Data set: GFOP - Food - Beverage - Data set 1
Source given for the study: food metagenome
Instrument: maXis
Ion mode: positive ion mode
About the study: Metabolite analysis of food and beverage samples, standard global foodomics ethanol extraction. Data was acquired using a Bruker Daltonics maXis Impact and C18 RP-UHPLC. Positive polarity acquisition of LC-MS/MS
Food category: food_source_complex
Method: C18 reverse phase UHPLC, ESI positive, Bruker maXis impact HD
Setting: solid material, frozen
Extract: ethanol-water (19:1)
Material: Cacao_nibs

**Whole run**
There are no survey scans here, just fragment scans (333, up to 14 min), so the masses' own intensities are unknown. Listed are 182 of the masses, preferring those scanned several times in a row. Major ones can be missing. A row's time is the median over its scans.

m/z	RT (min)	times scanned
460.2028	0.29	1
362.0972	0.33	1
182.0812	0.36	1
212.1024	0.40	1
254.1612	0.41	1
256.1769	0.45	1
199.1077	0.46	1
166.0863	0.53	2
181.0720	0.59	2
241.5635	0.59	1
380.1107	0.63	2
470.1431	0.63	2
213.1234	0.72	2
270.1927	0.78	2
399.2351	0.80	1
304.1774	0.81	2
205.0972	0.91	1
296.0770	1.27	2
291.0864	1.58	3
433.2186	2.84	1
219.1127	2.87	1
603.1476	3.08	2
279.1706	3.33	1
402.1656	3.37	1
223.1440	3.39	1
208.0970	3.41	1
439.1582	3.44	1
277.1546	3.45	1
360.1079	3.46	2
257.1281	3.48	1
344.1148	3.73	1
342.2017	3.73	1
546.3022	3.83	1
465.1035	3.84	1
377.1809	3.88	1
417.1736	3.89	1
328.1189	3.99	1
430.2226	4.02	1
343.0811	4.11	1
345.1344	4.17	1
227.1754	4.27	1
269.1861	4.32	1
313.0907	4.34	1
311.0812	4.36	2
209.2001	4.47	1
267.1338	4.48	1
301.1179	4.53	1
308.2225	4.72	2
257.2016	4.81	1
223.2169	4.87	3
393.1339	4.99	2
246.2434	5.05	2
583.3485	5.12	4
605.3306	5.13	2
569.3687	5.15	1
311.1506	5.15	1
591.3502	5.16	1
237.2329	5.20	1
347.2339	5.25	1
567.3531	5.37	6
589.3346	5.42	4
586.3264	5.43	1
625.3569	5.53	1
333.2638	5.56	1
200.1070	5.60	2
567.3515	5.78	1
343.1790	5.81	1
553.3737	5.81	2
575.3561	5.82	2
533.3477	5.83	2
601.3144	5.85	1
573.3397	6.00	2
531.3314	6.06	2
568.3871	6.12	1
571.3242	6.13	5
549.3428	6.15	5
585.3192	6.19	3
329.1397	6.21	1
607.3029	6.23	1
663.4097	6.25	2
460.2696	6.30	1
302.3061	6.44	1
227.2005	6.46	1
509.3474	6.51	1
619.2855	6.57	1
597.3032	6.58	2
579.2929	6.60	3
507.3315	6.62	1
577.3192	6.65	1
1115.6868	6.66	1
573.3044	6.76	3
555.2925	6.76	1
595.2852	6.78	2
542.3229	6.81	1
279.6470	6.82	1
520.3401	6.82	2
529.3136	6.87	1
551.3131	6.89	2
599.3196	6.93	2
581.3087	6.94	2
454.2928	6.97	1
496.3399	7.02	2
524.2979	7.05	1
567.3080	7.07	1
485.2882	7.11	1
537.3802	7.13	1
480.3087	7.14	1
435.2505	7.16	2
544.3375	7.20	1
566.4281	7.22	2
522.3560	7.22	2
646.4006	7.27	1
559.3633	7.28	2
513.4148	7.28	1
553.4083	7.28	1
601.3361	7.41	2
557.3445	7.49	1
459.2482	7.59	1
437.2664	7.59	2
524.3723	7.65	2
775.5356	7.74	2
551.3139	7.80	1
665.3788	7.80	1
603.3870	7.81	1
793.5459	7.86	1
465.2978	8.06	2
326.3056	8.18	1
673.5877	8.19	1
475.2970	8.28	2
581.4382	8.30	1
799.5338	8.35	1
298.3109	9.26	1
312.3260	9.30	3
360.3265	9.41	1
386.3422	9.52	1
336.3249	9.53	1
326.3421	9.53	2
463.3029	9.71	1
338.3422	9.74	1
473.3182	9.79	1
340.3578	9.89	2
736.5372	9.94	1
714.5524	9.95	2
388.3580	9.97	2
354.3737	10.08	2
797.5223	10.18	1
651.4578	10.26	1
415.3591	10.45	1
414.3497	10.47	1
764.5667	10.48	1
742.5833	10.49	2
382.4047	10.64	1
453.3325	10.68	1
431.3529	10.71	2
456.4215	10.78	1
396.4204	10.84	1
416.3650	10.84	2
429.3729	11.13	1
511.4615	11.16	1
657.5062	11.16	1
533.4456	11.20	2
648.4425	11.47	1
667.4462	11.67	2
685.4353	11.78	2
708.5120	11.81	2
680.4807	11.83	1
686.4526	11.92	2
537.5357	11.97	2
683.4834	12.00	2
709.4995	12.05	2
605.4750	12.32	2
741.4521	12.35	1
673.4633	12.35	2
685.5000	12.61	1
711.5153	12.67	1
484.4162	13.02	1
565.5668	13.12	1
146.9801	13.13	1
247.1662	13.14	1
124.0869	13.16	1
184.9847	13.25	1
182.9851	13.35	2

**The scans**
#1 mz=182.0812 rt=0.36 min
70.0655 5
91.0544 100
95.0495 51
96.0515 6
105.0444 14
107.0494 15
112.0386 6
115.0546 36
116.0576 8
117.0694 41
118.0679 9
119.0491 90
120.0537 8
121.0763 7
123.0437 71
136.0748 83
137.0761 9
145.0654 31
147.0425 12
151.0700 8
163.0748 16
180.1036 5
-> [M+H]+ of C9H11NO3, probably Tyrosine, NC(Cc1ccc(O)cc1)C(=O)O. Class: Carboxylic acids and derivatives.
Assigned peaks: 136.0748 = C8H10NO+ tyrosine immonium; 123.0437 = C7H7O2+ (C2H5NO lost); 119.0491 = C8H7O+ (CH5NO2 lost); 112.0386 = C5H6NO2+ (C4H6O lost); 107.0494 = C7H7O+ hydroxybenzyl; 95.0495 = C6H7O+ from *c1ccc(O)cc1; 91.0544 = C7H7+ benzyl/tropylium; 70.0655 = C4H8N+
Possible structures for C9H11NO3 [M+H]+ (probability): Tyrosine, NC(Cc1ccc(O)cc1)C(=O)O: 0.86; something else: 0.14

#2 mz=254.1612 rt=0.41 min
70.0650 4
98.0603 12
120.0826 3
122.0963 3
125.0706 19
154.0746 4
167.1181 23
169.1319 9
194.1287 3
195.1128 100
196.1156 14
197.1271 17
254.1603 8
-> [M+H]+ of C11H19N5O2; a weak lead is Verpacamide A, NC(N)=NCCCC1NC(=O)C2CCCN2C1=O or something close to it.
Assigned peaks: 254.1603 = C11H20N5O2+ (precursor); 197.1271 = C8H15N5O+•; 195.1128 = C10H15N2O2+ (CH5N3 lost); 167.1181 = C9H15N2O+ (C2H5N3O lost); 125.0706 = C6H9N2O+; 98.0603 = C5H8NO+

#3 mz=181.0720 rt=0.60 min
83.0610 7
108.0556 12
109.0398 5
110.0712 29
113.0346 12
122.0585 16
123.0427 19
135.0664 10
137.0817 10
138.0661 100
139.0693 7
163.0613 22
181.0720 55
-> Putatively Theobromine (C7H8N4O2, [M+H]+): Cn1cnc2c1c(=O)[nH]c(=O)n2C. Belongs to Organoheterocyclic compounds / Imidazopyrimidines.
Assigned peaks: 181.0720 = C7H9N4O2+ (precursor); 163.0613 = C7H7N4O+ (H2O lost); 138.0661 = C6H8N3O+ (HNCO lost); 137.0817 = C6H9N4+ (CO2 lost); 135.0664 = C6H7N4+ (CH2O2 lost); 123.0427 = C5H5N3O+•; 122.0585 = C5H6N4+•; 113.0346 = C4H5N2O2+ (C3H4N2 lost); 110.0712 = C5H8N3+ (C2HNO2 lost); 109.0398 = C5H5N2O+ (C2H4N2O lost); 108.0556 = C5H6N3+ (C2H3NO2 lost); 83.0610 = C4H7N2+ (C3H2N2O2 lost)

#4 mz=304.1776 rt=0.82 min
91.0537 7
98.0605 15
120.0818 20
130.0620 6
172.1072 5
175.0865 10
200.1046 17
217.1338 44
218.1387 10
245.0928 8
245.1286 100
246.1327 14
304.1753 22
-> Likely N=C(N)NCCCC1NC(=O)C(Cc2ccccc2)NC1=O or a close isomer (C15H21N5O2, [M+H]+). Class: Carboxylic acids and derivatives.
Assigned peaks: 304.1753 = C15H22N5O2+ (precursor); 245.1286 = C14H17N2O2+ (CH5N3 lost); 217.1338 = C13H17N2O+ (C2H5N3O lost); 175.0865 = C10H11N2O+; 172.1072 = C7H14N3O2+; 130.0620 = C4H8N3O2+; 120.0818 = C8H10N+; 98.0605 = C5H8NO+; 91.0537 = C7H7+

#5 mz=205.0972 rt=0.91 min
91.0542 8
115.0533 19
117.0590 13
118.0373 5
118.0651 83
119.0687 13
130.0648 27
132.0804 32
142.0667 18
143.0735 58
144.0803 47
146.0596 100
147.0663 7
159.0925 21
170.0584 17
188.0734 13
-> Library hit: Tryptophan; C11H12N2O2; [M+H]+; NC(Cc1c[nH]c2ccccc12)C(=O)O. (Organoheterocyclic compounds > Indoles and derivatives).
Assigned peaks: 159.0925 = C10H11N2+ tryptophan immonium; 146.0596 = C9H8NO+ (C2H5NO lost); 144.0803 = C10H10N+ (CH3NO2 lost); 143.0735 = C10H9N+•; 132.0804 = C9H10N+ from *Cc1c[nH]c2ccccc12; 130.0648 = C9H8N+ indolylmethyl (quinolinium); 118.0651 = C8H8N+ from *c1c[nH]c2ccccc12; 115.0533 = C9H7+ (C2H6N2O2 lost); 91.0542 = C7H7+

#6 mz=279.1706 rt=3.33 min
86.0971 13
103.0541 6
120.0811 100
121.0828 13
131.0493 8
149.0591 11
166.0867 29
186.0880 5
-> [M+H]+ of C15H22N2O3; a weak lead is 2-[[(2S)-2-amino-3-phenylpropanoyl]amino]hexanoic acid, CCCCC(NC(=O)C(N)Cc1ccccc1)C(=O)O or something close to it. Class: Carboxylic acids and derivatives.
Assigned peaks: 166.0867 = C9H12NO2+; 149.0591 = C9H9O2+; 131.0493 = C9H7O+; 120.0811 = C8H10N+; 103.0541 = C8H7+; 86.0971 = C5H12N+

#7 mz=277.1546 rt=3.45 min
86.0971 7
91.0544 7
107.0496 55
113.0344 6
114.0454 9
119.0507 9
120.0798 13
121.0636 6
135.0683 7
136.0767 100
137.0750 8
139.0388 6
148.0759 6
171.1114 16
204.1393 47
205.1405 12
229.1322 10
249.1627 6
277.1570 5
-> [M+H]+ of C15H20N2O3; a weak lead is Cyclo(Tyr-Leu), CC(C)CC1NC(=O)C(Cc2ccc(O)cc2)NC1=O or something close to it. Class: Carboxylic acids and derivatives. This scan alone may not settle the call.
Assigned peaks: 277.1570 = C15H21N2O3+ (precursor); 204.1393 = C13H18NO+ (C2H3NO2 lost); 148.0759 = C9H10NO+; 139.0388 = C7H7O3+; 136.0767 = C8H10NO+; 120.0798 = C8H10N+; 113.0344 = C4H5N2O2+; 107.0496 = C7H7O+; 91.0544 = C7H7+; 86.0971 = C5H12N+
Possible structures for C15H20N2O3 [M+H]+ (probability): Cyclo(Tyr-Leu), CC(C)CC1NC(=O)C(Cc2ccc(O)cc2)NC1=O: 0.45; CCC(C)C1NC(=O)C(Cc2ccc(O)cc2)NC1=O: 0.08; something else: 0.47

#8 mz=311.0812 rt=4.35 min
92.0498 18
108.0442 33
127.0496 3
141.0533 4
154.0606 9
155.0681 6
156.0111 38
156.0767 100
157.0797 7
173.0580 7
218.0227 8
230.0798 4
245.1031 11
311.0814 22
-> [M+H]+ of C12H14N4O4S, probably Sulfadimethoxine, COc1cc(NS(=O)(=O)c2ccc(N)cc2)nc(OC)n1. Class: Benzene and substituted derivatives.
Assigned peaks: 311.0814 = C12H15N4O4S+ (precursor); 245.1031 = C12H13N4O2+ (H2O2S lost); 218.0227 = C6H8N3O4S+ from *S(=O)(=O)Nc1cc(OC)nc(OC)n1; 156.0767 = C6H10N3O2+ from *Nc1cc(OC)nc(OC)n1; 156.0111 = C6H6NO2S+ from *S(=O)(=O)c1ccc(N)cc1; 154.0606 = C6H8N3O2+ from *Nc1cc(OC)nc(OC)n1; 108.0442 = C6H6NO+; 92.0498 = C6H6N+ from *c1ccc(N)cc1
Possible structures for C12H14N4O4S [M+H]+ (probability): Sulfadimethoxine, COc1cc(NS(=O)(=O)c2ccc(N)cc2)nc(OC)n1: 0.79; sulphamoprine, COc1cc(OC)nc(NS(=O)(=O)c2ccc(N)cc2)n1: 0.09; Sulfadoxine, COc1ncnc(NS(=O)(=O)c2ccc(N)cc2)c1OC: 0.05; something else: 0.07

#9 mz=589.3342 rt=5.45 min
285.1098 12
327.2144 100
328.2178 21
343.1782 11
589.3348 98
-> [M+Na]+ of C31H50O9; a weak lead is CC1(CO)C2CC3(C(C=O)CCC13)C(OC(=O)CCCCCCCC(O)C(O)CCCCCCO)C=C2C(=O)O or something close to it.
Assigned peaks: 589.3348 = C31H50NaO9+ (precursor); 327.2144 = C16H32NaO5+; 285.1098 = C15H18NaO4+

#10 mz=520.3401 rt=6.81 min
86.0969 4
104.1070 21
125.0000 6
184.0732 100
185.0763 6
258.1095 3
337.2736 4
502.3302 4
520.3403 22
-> LPC 18:2, C26H50NO7P, [M+H]+; lysophosphatidylcholine by its class-specific fragments.
Assigned peaks: 520.3403 = C26H51NO7P+ (precursor); 502.3302 = C26H49NO6P+ (H2O lost); 184.0732 = C5H15NO4P+; 125.0000 = C2H6O4P+; 104.1070 = C5H14NO+; 86.0969 = C5H12N+

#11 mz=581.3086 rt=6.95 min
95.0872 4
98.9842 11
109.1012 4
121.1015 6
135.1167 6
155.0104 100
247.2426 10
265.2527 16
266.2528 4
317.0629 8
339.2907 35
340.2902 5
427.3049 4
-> A weak lead: LPI 18:1, C27H51O12P, [M+H-H2O]+.
Assigned peaks: 317.0629 = C9H18O10P+; 265.2527 = C18H33O+; 247.2426 = C18H31+; 155.0104 = C3H8O5P+; 135.1167 = C10H15+; 121.1015 = C9H13+; 109.1012 = C8H13+; 98.9842 = H4O4P+

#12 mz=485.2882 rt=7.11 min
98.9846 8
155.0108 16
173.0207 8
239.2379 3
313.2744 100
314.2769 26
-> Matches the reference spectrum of LPG 16:0: C22H45O9P, ion [M+H]+. Belongs to lysophosphatidylglycerol.
Assigned peaks: 313.2744 = C19H37O3+; 239.2379 = C16H31O+; 173.0207 = C3H10O6P+; 155.0108 = C3H8O5P+

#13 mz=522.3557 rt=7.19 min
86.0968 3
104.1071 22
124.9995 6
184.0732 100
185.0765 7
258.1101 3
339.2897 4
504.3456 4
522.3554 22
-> Level 3: LPC 18:1 | C26H52NO7P | [M+H]+.
Assigned peaks: 522.3554 = C26H53NO7P+ (precursor); 504.3456 = C26H51NO6P+ (H2O lost); 339.2897 = C21H39O3+; 184.0732 = C5H15NO4P+; 124.9995 = C2H6O4P+; 104.1071 = C5H14NO+

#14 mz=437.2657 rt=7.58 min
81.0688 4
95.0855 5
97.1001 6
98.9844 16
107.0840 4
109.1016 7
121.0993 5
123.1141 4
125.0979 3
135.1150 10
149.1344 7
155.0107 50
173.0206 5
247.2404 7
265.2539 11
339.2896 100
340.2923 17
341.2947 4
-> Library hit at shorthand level: LPA 18:1 | C21H41O7P | [M+H]+. Belongs to lysophosphatidic acid.
Assigned peaks: 339.2896 = C21H39O3+ (H3PO4 lost); 173.0206 = C3H10O6P+; 155.0107 = C3H8O5P+; 109.1016 = C8H13+; 98.9844 = H4O4P+; 95.0855 = C7H11+

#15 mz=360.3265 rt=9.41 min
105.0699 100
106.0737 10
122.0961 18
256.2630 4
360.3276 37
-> Likely C16 0 N-Acyl 2-phenylethylamine, CCCCCCCCCCCCCCCC(=O)NCCc1ccccc1 or a close isomer (C24H41NO, [M+H]+). Class: Fatty Acyls.
Assigned peaks: 360.3276 = C24H42NO+ (precursor); 256.2630 = C16H34NO+; 122.0961 = C8H12N+; 105.0699 = C8H9+

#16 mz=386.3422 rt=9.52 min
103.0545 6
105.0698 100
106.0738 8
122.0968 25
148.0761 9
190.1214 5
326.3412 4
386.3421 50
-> A weak lead: FA 18:1 amide of phenethylamine, C26H43NO, [M+H]+.
Assigned peaks: 386.3421 = C26H44NO+ (precursor); 148.0761 = C9H10NO+; 122.0968 = C8H12N+; 105.0698 = C8H9+; 103.0545 = C8H7+

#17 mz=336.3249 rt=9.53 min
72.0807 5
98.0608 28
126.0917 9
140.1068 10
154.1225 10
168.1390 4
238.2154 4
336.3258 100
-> A weak lead: FA 18:1 amide of pyrrolidine, C22H41NO, [M+H]+.
Assigned peaks: 336.3258 = C22H42NO+ (precursor); 168.1390 = C10H18NO+; 154.1225 = C9H16NO+; 140.1068 = C8H14NO+; 126.0917 = C7H12NO+; 98.0608 = C5H8NO+; 72.0807 = C4H10N+

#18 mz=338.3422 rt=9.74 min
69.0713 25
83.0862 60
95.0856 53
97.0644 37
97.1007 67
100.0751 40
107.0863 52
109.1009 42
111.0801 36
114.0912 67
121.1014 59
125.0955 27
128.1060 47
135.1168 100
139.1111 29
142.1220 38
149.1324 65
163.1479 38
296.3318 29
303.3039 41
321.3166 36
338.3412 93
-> A weak lead: FA 22:1 amide, C22H43NO, [M+H]+.
Assigned peaks: 338.3412 = C22H44NO+ (precursor); 303.3039 = C22H39+ (H2O + NH3 lost); 296.3318 = C20H42N+ (C2H2O lost); 163.1479 = C12H19+; 149.1324 = C11H17+; 142.1220 = C8H16NO+; 139.1111 = C9H15O+; 135.1168 = C10H15+; 125.0955 = C8H13O+; 121.1014 = C9H13+; 114.0912 = C6H12NO+; 111.0801 = C7H11O+; 109.1009 = C8H13+; 107.0863 = C8H11+; 100.0751 = C5H10NO+; 97.1007 = C7H13+; 97.0644 = C6H9O+; 95.0856 = C7H11+; 83.0862 = C6H11+

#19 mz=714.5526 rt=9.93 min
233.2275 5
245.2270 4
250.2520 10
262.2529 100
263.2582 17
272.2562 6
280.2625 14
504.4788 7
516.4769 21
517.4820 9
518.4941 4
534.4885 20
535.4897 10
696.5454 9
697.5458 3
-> A weak lead: HexCer 34:2;O3, C40H75NO9, [M+H]+.
Assigned peaks: 534.4885 = C34H64NO3+; 516.4769 = C34H62NO2+; 504.4788 = C33H62NO2+; 262.2529 = C18H32N+; 250.2520 = C17H32N+; 245.2270 = C18H29+

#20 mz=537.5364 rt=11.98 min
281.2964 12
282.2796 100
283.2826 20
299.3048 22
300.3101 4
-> [M+H]+ of C34H68N2O2; a weak lead is N-[2-(hexadecanoylamino)ethyl]hexadecanamide, CCCCCCCCCCCCCCCC(=O)NCCNC(=O)CCCCCCCCCCCCCCC or something close to it. Class: Fatty Acyls.
Assigned peaks: 299.3048 = C18H39N2O+; 282.2796 = C18H36NO+

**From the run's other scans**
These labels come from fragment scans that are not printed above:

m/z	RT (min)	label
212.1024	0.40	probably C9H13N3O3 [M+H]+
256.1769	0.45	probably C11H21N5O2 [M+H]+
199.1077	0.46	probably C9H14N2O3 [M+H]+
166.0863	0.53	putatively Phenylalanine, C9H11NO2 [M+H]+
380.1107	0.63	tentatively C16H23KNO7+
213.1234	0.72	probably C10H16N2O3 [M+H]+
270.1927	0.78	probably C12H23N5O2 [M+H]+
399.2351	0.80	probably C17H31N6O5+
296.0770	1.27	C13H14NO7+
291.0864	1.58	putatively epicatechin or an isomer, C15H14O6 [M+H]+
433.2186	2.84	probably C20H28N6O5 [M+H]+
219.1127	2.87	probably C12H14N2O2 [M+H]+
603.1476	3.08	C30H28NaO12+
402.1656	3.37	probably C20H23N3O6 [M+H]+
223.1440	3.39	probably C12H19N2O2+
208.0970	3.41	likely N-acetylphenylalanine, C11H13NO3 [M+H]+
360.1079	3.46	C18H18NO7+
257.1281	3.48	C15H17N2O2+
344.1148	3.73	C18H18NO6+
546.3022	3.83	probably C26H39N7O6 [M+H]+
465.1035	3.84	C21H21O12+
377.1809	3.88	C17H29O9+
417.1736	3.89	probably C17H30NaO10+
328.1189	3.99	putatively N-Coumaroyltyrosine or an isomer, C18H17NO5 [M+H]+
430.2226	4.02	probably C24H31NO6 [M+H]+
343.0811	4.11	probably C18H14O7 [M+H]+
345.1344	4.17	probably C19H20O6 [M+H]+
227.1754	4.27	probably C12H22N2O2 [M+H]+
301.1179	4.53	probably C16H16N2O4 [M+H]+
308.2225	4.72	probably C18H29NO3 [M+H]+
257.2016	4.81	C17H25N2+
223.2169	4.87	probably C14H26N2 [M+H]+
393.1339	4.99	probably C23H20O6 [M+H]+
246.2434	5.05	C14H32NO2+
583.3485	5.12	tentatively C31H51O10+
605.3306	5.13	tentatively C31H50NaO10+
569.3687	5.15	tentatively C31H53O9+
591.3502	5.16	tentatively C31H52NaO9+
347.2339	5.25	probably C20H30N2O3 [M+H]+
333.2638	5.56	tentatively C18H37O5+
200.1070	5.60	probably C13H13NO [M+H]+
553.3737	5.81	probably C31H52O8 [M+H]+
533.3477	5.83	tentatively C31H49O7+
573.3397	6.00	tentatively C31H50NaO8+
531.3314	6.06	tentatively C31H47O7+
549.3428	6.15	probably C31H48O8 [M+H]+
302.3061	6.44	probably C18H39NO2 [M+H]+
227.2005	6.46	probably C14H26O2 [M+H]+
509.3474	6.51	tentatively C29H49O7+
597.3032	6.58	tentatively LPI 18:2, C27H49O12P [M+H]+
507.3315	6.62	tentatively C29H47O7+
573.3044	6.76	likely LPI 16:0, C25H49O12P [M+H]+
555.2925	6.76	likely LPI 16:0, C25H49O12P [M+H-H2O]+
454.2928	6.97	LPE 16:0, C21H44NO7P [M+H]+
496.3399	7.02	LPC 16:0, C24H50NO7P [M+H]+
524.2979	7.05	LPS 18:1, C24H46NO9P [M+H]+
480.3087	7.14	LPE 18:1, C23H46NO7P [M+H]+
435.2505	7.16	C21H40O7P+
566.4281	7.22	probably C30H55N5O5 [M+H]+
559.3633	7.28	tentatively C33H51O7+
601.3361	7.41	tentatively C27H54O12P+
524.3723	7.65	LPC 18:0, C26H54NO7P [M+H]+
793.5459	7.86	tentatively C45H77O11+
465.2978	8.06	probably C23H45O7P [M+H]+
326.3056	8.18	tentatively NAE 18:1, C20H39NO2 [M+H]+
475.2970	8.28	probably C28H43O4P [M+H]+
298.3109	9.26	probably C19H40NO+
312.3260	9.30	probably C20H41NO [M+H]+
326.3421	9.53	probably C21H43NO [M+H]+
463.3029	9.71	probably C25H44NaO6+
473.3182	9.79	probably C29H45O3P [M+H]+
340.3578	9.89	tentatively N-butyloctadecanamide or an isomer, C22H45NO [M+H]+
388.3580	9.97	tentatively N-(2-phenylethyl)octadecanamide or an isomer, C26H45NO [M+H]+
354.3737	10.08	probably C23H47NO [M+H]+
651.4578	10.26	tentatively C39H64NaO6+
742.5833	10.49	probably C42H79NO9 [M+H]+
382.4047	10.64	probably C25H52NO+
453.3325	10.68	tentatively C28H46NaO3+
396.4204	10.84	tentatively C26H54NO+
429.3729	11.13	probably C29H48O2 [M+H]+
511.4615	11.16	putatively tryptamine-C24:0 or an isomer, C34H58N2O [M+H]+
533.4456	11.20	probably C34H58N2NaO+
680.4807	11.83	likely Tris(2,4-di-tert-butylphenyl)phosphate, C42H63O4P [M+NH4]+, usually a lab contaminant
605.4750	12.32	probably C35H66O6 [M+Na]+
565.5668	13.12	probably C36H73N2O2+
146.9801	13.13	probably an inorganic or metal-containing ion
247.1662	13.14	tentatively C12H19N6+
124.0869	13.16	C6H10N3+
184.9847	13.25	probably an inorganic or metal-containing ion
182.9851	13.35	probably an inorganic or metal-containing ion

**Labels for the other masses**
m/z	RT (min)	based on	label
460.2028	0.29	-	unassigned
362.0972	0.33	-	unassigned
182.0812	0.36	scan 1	likely Tyrosine, C9H11NO3 [M+H]+
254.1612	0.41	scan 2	tentatively Verpacamide A or an isomer, C11H19N5O2 [M+H]+
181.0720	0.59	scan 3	putatively Theobromine, C7H8N4O2 [M+H]+
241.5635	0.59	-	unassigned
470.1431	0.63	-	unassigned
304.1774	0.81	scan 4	likely N=C(N)NCCCC1NC(=O)C(Cc2ccccc2)NC1=O or an isomer, C15H21N5O2 [M+H]+
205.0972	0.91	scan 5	putatively Tryptophan, C11H12N2O2 [M+H]+
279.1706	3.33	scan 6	tentatively 2-[[(2S)-2-amino-3-phenylpropanoyl]amino]hexanoic acid or an isomer, C15H22N2O3 [M+H]+
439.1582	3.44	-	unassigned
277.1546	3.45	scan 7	tentatively Cyclo(Tyr-Leu) or an isomer, C15H20N2O3 [M+H]+
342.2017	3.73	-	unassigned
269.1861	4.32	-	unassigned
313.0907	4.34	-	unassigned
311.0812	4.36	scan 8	likely Sulfadimethoxine, C12H14N4O4S [M+H]+, often an added standard
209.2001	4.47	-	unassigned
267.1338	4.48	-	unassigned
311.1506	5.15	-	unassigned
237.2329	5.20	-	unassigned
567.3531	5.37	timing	probably [M+H]+ of the molecule that gives 589.3346 (C31H50O9)
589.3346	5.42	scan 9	tentatively CC1(CO)C2CC3(C(C=O)CCC13)C(OC(=O)CCCCCCCC(O)C(O)CCCCCCO)C=C2C(=O)O or an isomer, C31H50O9 [M+Na]+
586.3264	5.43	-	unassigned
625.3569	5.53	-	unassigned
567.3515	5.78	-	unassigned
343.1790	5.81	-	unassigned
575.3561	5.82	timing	probably [M+Na]+ of the molecule that gives 553.3737 (C31H52O8)
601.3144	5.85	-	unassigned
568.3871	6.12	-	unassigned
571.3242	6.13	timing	probably [M+Na]+ of the molecule that gives 549.3428 (C31H48O8)
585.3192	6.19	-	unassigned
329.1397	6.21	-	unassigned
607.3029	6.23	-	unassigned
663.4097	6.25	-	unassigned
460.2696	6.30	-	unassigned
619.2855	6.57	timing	probably [M+Na]+ of the molecule that gives 597.3032 (tentatively LPI 18:2)
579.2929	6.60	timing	probably [M+H-H2O]+ of the molecule that gives 597.3032 (tentatively LPI 18:2)
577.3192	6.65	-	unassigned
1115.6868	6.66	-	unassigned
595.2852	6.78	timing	probably [M+Na]+ of the molecule that gives 573.3044 (likely LPI 16:0)
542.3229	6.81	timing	probably [M+Na]+ of the molecule that gives 520.3401 (LPC 18:2)
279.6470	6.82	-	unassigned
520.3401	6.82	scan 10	LPC 18:2, C26H50NO7P [M+H]+
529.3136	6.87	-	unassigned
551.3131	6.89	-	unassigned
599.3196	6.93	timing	probably [M+H]+ of the molecule that gives 581.3087 (tentatively LPI 18:1)
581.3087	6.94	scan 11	tentatively LPI 18:1, C27H51O12P [M+H-H2O]+
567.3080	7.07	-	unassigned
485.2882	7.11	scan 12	putatively LPG 16:0, C22H45O9P [M+H]+
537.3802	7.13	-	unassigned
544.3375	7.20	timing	probably [M+Na]+ of the molecule that gives 522.3560 (LPC 18:1)
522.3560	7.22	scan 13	LPC 18:1, C26H52NO7P [M+H]+
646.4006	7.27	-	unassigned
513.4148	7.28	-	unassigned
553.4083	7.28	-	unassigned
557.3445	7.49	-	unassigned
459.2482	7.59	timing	probably [M+Na]+ of the molecule that gives 437.2664 (putatively LPA 18:1)
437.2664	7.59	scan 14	putatively LPA 18:1, C21H41O7P [M+H]+
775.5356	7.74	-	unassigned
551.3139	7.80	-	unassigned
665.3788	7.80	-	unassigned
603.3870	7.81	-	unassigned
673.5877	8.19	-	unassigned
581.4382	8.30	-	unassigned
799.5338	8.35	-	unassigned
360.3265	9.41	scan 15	likely C16 0 N-Acyl 2-phenylethylamine or an isomer, C24H41NO [M+H]+
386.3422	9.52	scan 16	tentatively FA 18:1 amide of phenethylamine, C26H43NO [M+H]+
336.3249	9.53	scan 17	tentatively FA 18:1 amide of pyrrolidine, C22H41NO [M+H]+, usually a lab contaminant
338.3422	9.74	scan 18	tentatively FA 22:1 amide, C22H43NO [M+H]+, usually a lab contaminant
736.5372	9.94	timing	probably [M+Na]+ of the molecule that gives 714.5524 (tentatively HexCer 34:2;O3)
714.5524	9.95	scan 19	tentatively HexCer 34:2;O3, C40H75NO9 [M+H]+
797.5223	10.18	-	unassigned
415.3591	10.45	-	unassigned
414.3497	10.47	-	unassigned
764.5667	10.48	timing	probably [M+Na]+ of the molecule that gives 742.5833 (C42H79NO9)
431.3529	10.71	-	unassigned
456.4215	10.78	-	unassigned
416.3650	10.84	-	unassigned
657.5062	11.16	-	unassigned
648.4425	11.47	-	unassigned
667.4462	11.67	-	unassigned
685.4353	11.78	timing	probably [M+Na]+ of the molecule that gives 680.4807 (likely Tris(2,4-di-tert-butylphenyl)phosphate), usually a lab contaminant
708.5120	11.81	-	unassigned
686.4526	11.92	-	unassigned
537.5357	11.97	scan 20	tentatively N-[2-(hexadecanoylamino)ethyl]hexadecanamide or an isomer, C34H68N2O2 [M+H]+, usually a lab contaminant
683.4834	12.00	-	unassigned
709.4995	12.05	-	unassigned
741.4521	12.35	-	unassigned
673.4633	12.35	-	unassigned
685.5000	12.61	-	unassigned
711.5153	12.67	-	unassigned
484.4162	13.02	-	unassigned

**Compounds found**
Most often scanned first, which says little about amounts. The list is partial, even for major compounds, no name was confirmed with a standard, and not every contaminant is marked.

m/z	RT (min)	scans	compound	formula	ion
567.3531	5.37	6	tentatively CC1(CO)C2CC3(C(C=O)CCC13)C(OC(=O)CCCCCCCC(O)C(O)CCCCCCO)C=C2C(=O)O or an isomer	C31H50O9	probably [M+H]+
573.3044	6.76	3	likely LPI 16:0	C25H49O12P	[M+H]+
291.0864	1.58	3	putatively epicatechin or an isomer	C15H14O6	[M+H]+
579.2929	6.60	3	tentatively LPI 18:2	C27H49O12P	probably [M+H-H2O]+
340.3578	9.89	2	tentatively N-butyloctadecanamide or an isomer	C22H45NO	[M+H]+
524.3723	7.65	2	LPC 18:0	C26H54NO7P	[M+H]+
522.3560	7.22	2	LPC 18:1	C26H52NO7P	[M+H]+
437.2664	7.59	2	putatively LPA 18:1	C21H41O7P	[M+H]+
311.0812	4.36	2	likely Sulfadimethoxine, often an added standard	C12H14N4O4S	[M+H]+
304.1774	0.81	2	likely N=C(N)NCCCC1NC(=O)C(Cc2ccccc2)NC1=O or an isomer	C15H21N5O2	[M+H]+
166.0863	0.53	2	putatively Phenylalanine	C9H11NO2	[M+H]+
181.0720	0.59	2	putatively Theobromine	C7H8N4O2	[M+H]+
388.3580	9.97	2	tentatively N-(2-phenylethyl)octadecanamide or an isomer	C26H45NO	[M+H]+
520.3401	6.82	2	LPC 18:2	C26H50NO7P	[M+H]+
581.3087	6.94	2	tentatively LPI 18:1	C27H51O12P	[M+H-H2O]+
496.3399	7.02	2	LPC 16:0	C24H50NO7P	[M+H]+
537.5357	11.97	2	tentatively N-[2-(hexadecanoylamino)ethyl]hexadecanamide or an isomer, usually a lab contaminant	C34H68N2O2	[M+H]+
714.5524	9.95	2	tentatively HexCer 34:2;O3	C40H75NO9	[M+H]+
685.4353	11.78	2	likely Tris(2,4-di-tert-butylphenyl)phosphate, usually a lab contaminant	C42H63O4P	probably [M+Na]+
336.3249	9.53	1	tentatively FA 18:1 amide of pyrrolidine, usually a lab contaminant	C22H41NO	[M+H]+
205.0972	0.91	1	putatively Tryptophan	C11H12N2O2	[M+H]+
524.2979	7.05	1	LPS 18:1	C24H46NO9P	[M+H]+
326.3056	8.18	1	tentatively NAE 18:1	C20H39NO2	[M+H]+
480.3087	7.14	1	LPE 18:1	C23H46NO7P	[M+H]+
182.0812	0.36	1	likely Tyrosine	C9H11NO3	[M+H]+
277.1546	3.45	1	tentatively Cyclo(Tyr-Leu) or an isomer	C15H20N2O3	[M+H]+
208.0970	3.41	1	likely N-acetylphenylalanine	C11H13NO3	[M+H]+
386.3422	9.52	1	tentatively FA 18:1 amide of phenethylamine	C26H43NO	[M+H]+
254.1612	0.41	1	tentatively Verpacamide A or an isomer	C11H19N5O2	[M+H]+
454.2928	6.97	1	LPE 16:0	C21H44NO7P	[M+H]+
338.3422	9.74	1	tentatively FA 22:1 amide, usually a lab contaminant	C22H43NO	[M+H]+
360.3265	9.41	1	likely C16 0 N-Acyl 2-phenylethylamine or an isomer	C24H41NO	[M+H]+
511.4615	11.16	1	putatively tryptamine-C24:0 or an isomer	C34H58N2O	[M+H]+
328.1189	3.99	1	putatively N-Coumaroyltyrosine or an isomer	C18H17NO5	[M+H]+
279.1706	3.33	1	tentatively 2-[[(2S)-2-amino-3-phenylpropanoyl]amino]hexanoic acid or an isomer	C15H22N2O3	[M+H]+
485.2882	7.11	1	putatively LPG 16:0	C22H45O9P	[M+H]+